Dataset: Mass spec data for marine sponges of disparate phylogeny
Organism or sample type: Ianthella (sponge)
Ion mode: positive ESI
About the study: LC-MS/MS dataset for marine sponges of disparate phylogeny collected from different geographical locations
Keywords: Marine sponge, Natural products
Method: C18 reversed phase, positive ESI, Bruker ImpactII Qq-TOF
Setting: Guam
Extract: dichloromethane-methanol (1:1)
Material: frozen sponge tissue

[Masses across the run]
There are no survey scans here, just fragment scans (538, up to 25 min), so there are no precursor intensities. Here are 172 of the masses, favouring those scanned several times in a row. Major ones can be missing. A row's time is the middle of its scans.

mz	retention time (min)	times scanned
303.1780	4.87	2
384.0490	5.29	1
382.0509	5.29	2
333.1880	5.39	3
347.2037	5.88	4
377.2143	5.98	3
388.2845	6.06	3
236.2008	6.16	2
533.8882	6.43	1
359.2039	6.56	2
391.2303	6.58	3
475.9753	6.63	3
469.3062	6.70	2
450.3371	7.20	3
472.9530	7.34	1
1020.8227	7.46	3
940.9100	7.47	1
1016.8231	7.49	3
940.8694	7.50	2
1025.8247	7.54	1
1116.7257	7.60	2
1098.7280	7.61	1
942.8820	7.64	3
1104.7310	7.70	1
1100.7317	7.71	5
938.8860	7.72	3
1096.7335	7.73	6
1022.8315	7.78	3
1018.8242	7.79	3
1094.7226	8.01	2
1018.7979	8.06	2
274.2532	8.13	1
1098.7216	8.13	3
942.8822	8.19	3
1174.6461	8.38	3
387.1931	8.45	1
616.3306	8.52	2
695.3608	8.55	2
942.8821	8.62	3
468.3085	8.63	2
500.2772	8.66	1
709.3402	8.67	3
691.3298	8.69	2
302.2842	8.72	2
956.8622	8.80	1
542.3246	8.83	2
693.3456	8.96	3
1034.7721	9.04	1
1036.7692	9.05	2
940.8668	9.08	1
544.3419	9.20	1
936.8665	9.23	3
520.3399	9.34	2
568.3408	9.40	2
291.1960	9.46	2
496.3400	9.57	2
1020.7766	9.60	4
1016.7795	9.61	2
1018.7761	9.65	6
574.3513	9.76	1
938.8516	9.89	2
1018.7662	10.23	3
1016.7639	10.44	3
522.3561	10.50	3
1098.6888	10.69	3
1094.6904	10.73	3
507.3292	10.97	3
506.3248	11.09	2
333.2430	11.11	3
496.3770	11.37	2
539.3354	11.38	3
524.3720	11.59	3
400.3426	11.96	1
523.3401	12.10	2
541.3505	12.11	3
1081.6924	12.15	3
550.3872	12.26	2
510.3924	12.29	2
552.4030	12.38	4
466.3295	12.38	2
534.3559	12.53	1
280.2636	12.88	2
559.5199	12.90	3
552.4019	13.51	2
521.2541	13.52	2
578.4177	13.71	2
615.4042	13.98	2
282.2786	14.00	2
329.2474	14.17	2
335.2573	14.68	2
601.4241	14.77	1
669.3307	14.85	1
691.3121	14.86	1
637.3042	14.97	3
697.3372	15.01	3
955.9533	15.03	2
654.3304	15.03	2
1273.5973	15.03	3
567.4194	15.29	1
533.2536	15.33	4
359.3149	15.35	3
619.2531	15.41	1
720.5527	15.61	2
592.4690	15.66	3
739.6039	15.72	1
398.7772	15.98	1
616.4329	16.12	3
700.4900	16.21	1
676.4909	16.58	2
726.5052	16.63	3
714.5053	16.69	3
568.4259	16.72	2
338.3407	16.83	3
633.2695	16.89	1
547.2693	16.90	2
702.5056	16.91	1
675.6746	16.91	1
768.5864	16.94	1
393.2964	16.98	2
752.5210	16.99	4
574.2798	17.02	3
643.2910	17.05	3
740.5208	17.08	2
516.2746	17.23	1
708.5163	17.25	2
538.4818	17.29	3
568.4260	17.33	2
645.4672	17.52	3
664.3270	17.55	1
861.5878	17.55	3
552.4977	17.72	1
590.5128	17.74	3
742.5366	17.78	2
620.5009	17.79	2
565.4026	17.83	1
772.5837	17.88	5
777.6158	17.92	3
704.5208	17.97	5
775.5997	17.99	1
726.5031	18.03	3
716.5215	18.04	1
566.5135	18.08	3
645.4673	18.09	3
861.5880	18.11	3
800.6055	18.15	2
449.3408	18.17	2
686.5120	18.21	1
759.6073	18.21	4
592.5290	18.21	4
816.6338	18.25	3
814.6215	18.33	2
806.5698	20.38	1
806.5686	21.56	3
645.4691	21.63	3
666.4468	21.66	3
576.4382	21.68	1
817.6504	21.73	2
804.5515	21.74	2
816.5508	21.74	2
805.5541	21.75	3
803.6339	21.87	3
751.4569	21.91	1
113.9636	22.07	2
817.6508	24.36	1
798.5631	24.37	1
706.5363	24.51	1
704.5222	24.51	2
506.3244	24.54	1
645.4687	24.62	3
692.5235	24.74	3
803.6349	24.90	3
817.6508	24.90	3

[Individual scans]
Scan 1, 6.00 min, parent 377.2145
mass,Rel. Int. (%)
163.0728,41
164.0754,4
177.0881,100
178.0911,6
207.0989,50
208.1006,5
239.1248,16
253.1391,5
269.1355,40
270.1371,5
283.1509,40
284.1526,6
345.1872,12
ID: C14H28N6O6, [M+H]+, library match (level 2). SMILES COCN(CO)c1nc(N(COC)COC)nc(N(COC)COC)n1.
Fragment ions:
  163.0728 C6H7N6+
  239.1248 C8H19N2O6+ (C6H10N4 lost)
  253.1391 C9H21N2O6+ (C5H8N4 lost)
  283.1509 C11H19N6O3+

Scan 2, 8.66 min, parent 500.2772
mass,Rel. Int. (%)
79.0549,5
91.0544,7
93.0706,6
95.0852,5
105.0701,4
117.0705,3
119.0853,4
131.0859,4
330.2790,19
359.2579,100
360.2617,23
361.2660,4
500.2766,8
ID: lysophosphatidylethanolamine; LPE 20:5; C25H42NO7P; [M+H]+.
Fragment ions:
  79.0549 C6H7+
  91.0544 C7H7+
  93.0706 C7H9+
  95.0852 C7H11+
  119.0853 C9H11+
  131.0859 C10H11+
  330.2790 C22H36NO+ (C3H7O6P lost)
  359.2579 C23H35O3+ (C2H8NO4P lost)
  500.2766 C25H43NO7P+ (precursor)

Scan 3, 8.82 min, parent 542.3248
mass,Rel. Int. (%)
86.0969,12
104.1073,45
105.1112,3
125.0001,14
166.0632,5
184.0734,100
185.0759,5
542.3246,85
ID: Fragments are those of a lysophosphatidylcholine. Mass fits LPC 20:5, C28H48NO7P, as [M+H]+.
Fragment ions:
  86.0969 C5H12N+
  104.1073 C5H14NO+
  125.0001 C2H6O4P+
  166.0632 C5H13NO3P+
  184.0734 C5H15NO4P+
  542.3246 C28H49NO7P+ (precursor)

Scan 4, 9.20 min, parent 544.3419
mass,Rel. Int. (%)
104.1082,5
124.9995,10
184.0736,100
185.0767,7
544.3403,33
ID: A weak lead: LPC 20:4, C28H50NO7P, [M+H]+. Estimated probability 0.53.
Fragment ions:
  124.9995 C2H6O4P+
  184.0736 C5H15NO4P+
  544.3403 C28H51NO7P+ (precursor)

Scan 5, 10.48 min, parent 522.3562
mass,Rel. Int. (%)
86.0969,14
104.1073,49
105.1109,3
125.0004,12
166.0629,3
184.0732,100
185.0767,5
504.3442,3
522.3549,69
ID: Fragments are those of a lysophosphatidylcholine. Mass fits LPC 18:1, C26H52NO7P, as [M+H]+.
Fragment ions:
  86.0969 C5H12N+
  104.1073 C5H14NO+
  125.0004 C2H6O4P+
  184.0732 C5H15NO4P+
  522.3549 C26H53NO7P+ (precursor)

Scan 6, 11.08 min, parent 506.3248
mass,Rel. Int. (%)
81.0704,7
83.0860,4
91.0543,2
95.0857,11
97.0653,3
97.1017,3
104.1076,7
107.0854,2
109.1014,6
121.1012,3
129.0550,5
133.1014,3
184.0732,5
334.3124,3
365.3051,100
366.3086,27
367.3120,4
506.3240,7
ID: [M+H]+ of LPE 20:2, C25H48NO7P (rule-based lipid annotation).
Fragment ions:
  81.0704 C6H9+
  83.0860 C6H11+
  95.0857 C7H11+
  109.1014 C8H13+
  129.0550 C6H9O3+
  365.3051 C23H41O3+ (C2H8NO4P lost)
  506.3240 C25H49NO7P+ (precursor)

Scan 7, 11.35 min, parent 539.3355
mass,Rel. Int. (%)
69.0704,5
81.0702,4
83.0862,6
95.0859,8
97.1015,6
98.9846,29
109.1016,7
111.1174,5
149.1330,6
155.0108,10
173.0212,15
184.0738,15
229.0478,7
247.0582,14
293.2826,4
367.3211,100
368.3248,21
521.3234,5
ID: A weak lead: LPG 20:1, C26H51O9P, [M+H]+. Estimated probability 0.62.
Fragment ions:
  69.0704 C5H9+
  83.0862 C6H11+
  95.0859 C7H11+
  97.1015 C7H13+
  98.9846 H4O4P+
  109.1016 C8H13+
  111.1174 C8H15+
  149.1330 C11H17+
  155.0108 C3H8O5P+
  173.0212 C3H10O6P+
  229.0478 C6H14O7P+
  247.0582 C6H16O8P+
  367.3211 C23H43O3+ (C3H9O6P lost)
  521.3234 C26H50O8P+ (H2O lost)

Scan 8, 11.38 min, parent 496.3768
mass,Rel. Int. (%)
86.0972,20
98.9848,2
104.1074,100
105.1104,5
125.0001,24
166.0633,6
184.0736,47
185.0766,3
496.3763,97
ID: Probably LPC O-17:0, C25H54NO6P, as [M+H]+. Estimated probability 0.80.
Fragment ions:
  86.0972 C5H12N+
  104.1074 C5H14NO+
  125.0001 C2H6O4P+
  166.0633 C5H13NO3P+
  184.0736 C5H15NO4P+
  496.3763 C25H55NO6P+ (precursor)

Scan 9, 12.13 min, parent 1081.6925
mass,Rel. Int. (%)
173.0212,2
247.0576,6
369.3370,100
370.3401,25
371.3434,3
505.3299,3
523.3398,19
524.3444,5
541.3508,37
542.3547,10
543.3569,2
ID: Probably LPG 20:0, C26H53O9P, as [2M+H]+. This ion alone may not settle the call. Estimated probability 0.72.
Fragment ions:
  247.0576 C6H16O8P+
  369.3370 C23H45O3+

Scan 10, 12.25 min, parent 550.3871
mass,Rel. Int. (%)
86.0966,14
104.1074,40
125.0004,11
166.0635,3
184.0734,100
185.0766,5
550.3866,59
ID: Fragments are those of a lysophosphatidylcholine. Mass fits LPC 20:1, C28H56NO7P, as [M+H]+.
Fragment ions:
  86.0966 C5H12N+
  104.1074 C5H14NO+
  125.0004 C2H6O4P+
  184.0734 C5H15NO4P+
  550.3866 C28H57NO7P+ (precursor)

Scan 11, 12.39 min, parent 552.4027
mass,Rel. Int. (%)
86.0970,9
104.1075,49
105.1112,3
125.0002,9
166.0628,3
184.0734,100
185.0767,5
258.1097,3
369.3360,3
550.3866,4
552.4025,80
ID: lysophosphatidylcholine; LPC 20:0; C28H58NO7P; [M+H]+.
Fragment ions:
  86.0970 C5H12N+
  104.1075 C5H14NO+
  125.0002 C2H6O4P+
  184.0734 C5H15NO4P+
  552.4025 C28H59NO7P+ (precursor)

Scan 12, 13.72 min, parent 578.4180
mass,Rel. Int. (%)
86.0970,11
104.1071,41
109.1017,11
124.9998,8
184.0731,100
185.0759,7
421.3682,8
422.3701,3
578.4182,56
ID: Fragments are those of a lysophosphatidylcholine. Mass fits LPC 22:1, C30H60NO7P, as [M+H]+.
Fragment ions:
  86.0970 C5H12N+
  104.1071 C5H14NO+
  109.1017 C8H13+
  124.9998 C2H6O4P+
  184.0731 C5H15NO4P+
  421.3682 C27H49O3+
  578.4182 C30H61NO7P+ (precursor)

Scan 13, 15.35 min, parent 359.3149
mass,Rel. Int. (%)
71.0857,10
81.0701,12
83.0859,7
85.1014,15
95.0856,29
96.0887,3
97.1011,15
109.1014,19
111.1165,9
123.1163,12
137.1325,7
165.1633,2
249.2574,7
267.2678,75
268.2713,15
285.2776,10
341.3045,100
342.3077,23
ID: Tentative: MG 18:0 (C21H42O4, [M+H]+).
Fragment ions:
  71.0857 C5H11+
  81.0701 C6H9+
  83.0859 C6H11+
  85.1014 C6H13+
  95.0856 C7H11+
  97.1011 C7H13+
  109.1014 C8H13+
  111.1165 C8H15+
  123.1163 C9H15+
  137.1325 C10H17+
  165.1633 C12H21+
  249.2574 C18H33+
  267.2678 C18H35O+ (C3H8O3 lost)
  285.2776 C18H37O2+ (C3H6O2 lost)
  341.3045 C21H41O3+ (H2O lost)

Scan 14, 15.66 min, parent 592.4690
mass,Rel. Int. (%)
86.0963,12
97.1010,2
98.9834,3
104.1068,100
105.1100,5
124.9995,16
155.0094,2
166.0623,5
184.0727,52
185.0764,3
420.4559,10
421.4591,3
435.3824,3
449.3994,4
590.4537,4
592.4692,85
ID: [M+H]+ of LPC O-24:1, C32H66NO6P; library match, given at the level the spectrum supports. Belongs to ether lysophosphatidylcholine.
Fragment ions:
  86.0963 C5H12N+
  97.1010 C7H13+
  104.1068 C5H14NO+
  124.9995 C2H6O4P+
  166.0623 C5H13NO3P+
  184.0727 C5H15NO4P+
  592.4692 C32H67NO6P+ (precursor)

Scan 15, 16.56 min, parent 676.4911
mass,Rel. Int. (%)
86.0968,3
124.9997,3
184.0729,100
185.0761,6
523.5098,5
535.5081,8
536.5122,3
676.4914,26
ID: Fragments are those of a phosphatidylcholine. Mass fits PC 28:1, C36H70NO8P, as [M+H]+.
Fragment ions:
  184.0729 C5H15NO4P+
  523.5098 C34H67O3+ (C2H4NO5P lost)
  535.5081 C35H67O3+ (CH4NO5P lost)
  676.4914 C36H71NO8P+ (precursor)

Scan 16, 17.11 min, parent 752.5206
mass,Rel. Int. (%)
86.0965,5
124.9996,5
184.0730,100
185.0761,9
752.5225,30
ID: Lipid: PC 34:5 (C42H74NO8P, [M+H]+). Sum composition; the individual chains are not resolved.
Fragment ions:
  86.0965 C5H12N+
  124.9996 C2H6O4P+
  184.0730 C5H15NO4P+
  752.5225 C42H75NO8P+ (precursor)

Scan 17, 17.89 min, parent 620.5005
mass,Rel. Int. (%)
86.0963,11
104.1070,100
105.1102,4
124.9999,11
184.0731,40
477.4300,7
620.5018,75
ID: [M+H]+ of LPC O-26:1, C34H70NO6P. Estimated probability 0.97.
Fragment ions:
  86.0963 C5H12N+
  104.1070 C5H14NO+
  124.9999 C2H6O4P+
  184.0731 C5H15NO4P+
  477.4300 C31H57O3+
  620.5018 C34H71NO6P+ (precursor)

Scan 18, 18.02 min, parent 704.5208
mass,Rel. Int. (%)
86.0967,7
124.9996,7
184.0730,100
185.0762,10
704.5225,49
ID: Fragments are those of a phosphatidylcholine. Mass fits PC 30:1, C38H74NO8P, as [M+H]+.
Fragment ions:
  86.0967 C5H12N+
  124.9996 C2H6O4P+
  184.0730 C5H15NO4P+
  704.5225 C38H75NO8P+ (precursor)

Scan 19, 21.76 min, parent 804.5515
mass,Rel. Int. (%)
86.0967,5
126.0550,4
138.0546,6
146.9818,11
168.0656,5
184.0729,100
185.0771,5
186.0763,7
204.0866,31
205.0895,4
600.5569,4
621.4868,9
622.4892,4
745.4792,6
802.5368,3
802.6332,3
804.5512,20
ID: Probably PC 38:7, C46H78NO8P, as [M+H]+. Estimated probability 0.90.
Fragment ions:
  86.0967 C5H12N+
  138.0546 C7H8NO2+
  168.0656 C8H10NO3+
  184.0729 C5H15NO4P+
  204.0866 C8H14NO5+
  600.5569 C36H74NO5+
  745.4792 C43H70O8P+ (C3H9N lost)
  804.5512 C46H79NO8P+ (precursor)

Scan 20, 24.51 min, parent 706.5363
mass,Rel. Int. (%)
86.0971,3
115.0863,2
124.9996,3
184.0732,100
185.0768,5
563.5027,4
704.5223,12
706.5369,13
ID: Level 3: PC 30:0 | C38H76NO8P | [M+H]+.
Fragment ions:
  184.0732 C5H15NO4P+
  706.5369 C38H77NO8P+ (precursor)

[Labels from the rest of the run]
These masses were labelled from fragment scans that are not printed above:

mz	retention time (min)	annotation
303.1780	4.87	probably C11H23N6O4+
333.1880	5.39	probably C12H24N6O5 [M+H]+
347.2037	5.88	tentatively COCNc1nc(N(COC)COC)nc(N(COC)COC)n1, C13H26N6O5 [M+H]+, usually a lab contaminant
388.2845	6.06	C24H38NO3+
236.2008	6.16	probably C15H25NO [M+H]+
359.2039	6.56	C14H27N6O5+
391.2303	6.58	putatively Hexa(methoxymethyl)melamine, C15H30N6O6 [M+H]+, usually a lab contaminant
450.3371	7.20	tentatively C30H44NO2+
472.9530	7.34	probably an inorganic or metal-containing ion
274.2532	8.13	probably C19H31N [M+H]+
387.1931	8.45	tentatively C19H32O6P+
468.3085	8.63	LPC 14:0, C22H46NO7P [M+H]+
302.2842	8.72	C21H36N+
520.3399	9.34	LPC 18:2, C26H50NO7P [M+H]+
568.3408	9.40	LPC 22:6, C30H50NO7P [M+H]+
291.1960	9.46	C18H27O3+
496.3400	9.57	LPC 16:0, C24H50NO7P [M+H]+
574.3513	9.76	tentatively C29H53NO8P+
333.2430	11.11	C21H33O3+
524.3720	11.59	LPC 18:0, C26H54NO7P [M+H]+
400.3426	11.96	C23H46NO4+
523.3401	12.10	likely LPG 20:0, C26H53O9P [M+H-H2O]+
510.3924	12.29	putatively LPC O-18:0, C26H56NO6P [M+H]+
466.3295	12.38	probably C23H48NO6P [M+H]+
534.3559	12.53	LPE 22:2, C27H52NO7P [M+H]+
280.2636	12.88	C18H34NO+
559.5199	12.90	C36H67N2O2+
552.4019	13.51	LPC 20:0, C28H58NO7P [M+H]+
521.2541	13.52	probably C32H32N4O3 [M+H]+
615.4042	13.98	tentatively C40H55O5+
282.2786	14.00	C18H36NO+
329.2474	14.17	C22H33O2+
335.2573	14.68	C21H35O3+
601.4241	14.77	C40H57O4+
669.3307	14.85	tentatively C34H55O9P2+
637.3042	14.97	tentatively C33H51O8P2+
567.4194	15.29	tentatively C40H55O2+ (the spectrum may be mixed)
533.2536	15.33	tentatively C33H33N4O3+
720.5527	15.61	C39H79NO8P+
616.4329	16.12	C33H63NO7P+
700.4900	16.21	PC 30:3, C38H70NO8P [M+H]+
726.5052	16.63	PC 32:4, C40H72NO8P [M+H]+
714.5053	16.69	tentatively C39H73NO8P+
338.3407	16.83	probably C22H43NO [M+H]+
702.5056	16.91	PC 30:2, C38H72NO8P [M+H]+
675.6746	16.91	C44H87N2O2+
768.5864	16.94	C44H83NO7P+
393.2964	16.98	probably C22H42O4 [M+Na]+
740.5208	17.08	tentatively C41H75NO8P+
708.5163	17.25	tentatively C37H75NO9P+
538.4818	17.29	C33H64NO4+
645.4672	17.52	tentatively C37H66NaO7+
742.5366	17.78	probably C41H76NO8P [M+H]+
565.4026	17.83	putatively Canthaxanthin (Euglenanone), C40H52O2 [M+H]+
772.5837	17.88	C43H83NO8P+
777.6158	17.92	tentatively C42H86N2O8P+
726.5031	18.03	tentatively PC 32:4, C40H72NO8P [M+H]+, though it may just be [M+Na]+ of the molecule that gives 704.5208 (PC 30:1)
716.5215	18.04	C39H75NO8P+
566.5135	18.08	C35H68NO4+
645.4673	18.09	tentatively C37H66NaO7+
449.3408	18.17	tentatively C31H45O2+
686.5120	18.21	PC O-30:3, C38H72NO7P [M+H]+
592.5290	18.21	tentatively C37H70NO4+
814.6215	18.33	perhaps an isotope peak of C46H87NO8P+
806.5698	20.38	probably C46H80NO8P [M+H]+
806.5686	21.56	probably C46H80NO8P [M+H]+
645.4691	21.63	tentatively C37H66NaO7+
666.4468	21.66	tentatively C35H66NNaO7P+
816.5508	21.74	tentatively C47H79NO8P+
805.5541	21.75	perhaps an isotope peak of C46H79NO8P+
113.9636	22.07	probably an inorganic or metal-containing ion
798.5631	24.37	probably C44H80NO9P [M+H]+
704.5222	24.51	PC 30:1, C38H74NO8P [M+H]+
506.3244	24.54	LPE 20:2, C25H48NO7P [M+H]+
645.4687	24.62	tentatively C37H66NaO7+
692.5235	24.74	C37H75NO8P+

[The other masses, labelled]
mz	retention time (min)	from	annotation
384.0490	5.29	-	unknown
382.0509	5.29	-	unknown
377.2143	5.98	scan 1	putatively COCN(CO)c1nc(N(COC)COC)nc(N(COC)COC)n1, C14H28N6O6 [M+H]+, usually a lab contaminant
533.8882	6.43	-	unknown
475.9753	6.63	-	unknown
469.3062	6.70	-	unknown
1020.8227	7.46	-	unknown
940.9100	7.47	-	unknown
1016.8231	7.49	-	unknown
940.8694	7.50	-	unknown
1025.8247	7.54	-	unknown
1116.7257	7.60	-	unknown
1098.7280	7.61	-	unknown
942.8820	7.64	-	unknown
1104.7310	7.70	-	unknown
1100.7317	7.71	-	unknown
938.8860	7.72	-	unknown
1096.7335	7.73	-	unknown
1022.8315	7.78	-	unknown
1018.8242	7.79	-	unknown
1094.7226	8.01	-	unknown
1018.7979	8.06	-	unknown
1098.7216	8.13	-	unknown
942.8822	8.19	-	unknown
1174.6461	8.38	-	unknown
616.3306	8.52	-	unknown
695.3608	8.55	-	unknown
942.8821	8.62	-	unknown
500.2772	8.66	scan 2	LPE 20:5, C25H42NO7P [M+H]+
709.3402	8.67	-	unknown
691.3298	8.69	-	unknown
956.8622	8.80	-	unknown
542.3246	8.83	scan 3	LPC 20:5, C28H48NO7P [M+H]+
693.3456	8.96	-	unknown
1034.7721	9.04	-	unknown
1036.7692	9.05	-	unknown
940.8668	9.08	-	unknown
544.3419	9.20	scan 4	tentatively LPC 20:4, C28H50NO7P [M+H]+
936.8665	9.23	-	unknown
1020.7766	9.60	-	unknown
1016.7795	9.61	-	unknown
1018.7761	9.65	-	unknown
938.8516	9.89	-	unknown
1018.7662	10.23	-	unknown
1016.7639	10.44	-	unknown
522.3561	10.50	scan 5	LPC 18:1, C26H52NO7P [M+H]+
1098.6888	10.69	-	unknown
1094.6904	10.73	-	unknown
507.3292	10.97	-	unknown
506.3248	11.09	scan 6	LPE 20:2, C25H48NO7P [M+H]+
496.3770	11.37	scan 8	likely LPC O-17:0, C25H54NO6P [M+H]+
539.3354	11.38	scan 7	tentatively LPG 20:1, C26H51O9P [M+H]+
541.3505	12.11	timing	probably [M+H]+ of the molecule that gives 523.3401 (likely LPG 20:0)
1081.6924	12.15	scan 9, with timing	probably [2M+H]+ of the molecule that gives 523.3401 (likely LPG 20:0)
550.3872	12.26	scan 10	LPC 20:1, C28H56NO7P [M+H]+
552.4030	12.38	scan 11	LPC 20:0, C28H58NO7P [M+H]+
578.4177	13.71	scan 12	LPC 22:1, C30H60NO7P [M+H]+
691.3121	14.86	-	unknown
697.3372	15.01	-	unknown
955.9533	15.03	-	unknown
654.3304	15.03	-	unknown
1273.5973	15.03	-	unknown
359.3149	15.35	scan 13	tentatively MG 18:0 or an isomer, C21H42O4 [M+H]+
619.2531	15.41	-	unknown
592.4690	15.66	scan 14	putatively LPC O-24:1, C32H66NO6P [M+H]+
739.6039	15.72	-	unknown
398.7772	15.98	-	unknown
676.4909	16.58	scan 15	PC 28:1, C36H70NO8P [M+H]+
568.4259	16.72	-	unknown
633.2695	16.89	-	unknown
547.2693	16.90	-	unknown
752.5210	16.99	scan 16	PC 34:5, C42H74NO8P [M+H]+
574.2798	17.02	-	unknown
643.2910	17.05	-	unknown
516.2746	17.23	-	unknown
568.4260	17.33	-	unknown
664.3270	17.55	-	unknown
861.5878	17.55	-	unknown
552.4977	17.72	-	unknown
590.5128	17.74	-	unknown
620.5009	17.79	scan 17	LPC O-26:1, C34H70NO6P [M+H]+
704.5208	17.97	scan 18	PC 30:1, C38H74NO8P [M+H]+
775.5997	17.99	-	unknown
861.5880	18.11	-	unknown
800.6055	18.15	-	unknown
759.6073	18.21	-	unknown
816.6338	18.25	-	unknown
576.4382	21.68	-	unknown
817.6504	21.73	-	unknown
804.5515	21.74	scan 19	likely PC 38:7, C46H78NO8P [M+H]+
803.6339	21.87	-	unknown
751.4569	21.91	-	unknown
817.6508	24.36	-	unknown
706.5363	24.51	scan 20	PC 30:0, C38H76NO8P [M+H]+
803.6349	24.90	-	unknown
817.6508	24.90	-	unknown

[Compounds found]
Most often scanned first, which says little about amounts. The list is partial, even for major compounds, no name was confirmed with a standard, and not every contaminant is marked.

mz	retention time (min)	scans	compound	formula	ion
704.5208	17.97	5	PC 30:1	C38H74NO8P	[M+H]+
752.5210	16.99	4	PC 34:5	C42H74NO8P	[M+H]+
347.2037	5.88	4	tentatively COCNc1nc(N(COC)COC)nc(N(COC)COC)n1, usually a lab contaminant	C13H26N6O5	[M+H]+
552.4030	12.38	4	LPC 20:0	C28H58NO7P	[M+H]+
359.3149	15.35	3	tentatively MG 18:0 or an isomer	C21H42O4	[M+H]+
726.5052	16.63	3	PC 32:4	C40H72NO8P	[M+H]+
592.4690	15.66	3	putatively LPC O-24:1	C32H66NO6P	[M+H]+
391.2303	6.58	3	putatively Hexa(methoxymethyl)melamine, usually a lab contaminant	C15H30N6O6	[M+H]+
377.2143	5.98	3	putatively COCN(CO)c1nc(N(COC)COC)nc(N(COC)COC)n1, usually a lab contaminant	C14H28N6O6	[M+H]+
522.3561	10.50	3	LPC 18:1	C26H52NO7P	[M+H]+
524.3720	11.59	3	LPC 18:0	C26H54NO7P	[M+H]+
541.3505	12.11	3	likely LPG 20:0	C26H53O9P	probably [M+H]+
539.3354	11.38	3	tentatively LPG 20:1	C26H51O9P	[M+H]+
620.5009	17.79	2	LPC O-26:1	C34H70NO6P	[M+H]+
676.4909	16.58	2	PC 28:1	C36H70NO8P	[M+H]+
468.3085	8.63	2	LPC 14:0	C22H46NO7P	[M+H]+
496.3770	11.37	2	likely LPC O-17:0	C25H54NO6P	[M+H]+
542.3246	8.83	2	LPC 20:5	C28H48NO7P	[M+H]+
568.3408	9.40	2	LPC 22:6	C30H50NO7P	[M+H]+
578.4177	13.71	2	LPC 22:1	C30H60NO7P	[M+H]+
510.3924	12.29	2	putatively LPC O-18:0	C26H56NO6P	[M+H]+
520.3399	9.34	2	LPC 18:2	C26H50NO7P	[M+H]+
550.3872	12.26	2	LPC 20:1	C28H56NO7P	[M+H]+
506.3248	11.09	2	LPE 20:2	C25H48NO7P	[M+H]+
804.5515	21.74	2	likely PC 38:7	C46H78NO8P	[M+H]+
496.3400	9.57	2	LPC 16:0	C24H50NO7P	[M+H]+
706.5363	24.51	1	PC 30:0	C38H76NO8P	[M+H]+
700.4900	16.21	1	PC 30:3	C38H70NO8P	[M+H]+
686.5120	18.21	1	PC O-30:3	C38H72NO7P	[M+H]+
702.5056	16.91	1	PC 30:2	C38H72NO8P	[M+H]+
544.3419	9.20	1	tentatively LPC 20:4	C28H50NO7P	[M+H]+
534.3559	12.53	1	LPE 22:2	C27H52NO7P	[M+H]+
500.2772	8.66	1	LPE 20:5	C25H42NO7P	[M+H]+
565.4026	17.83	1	putatively Canthaxanthin (Euglenanone)	C40H52O2	[M+H]+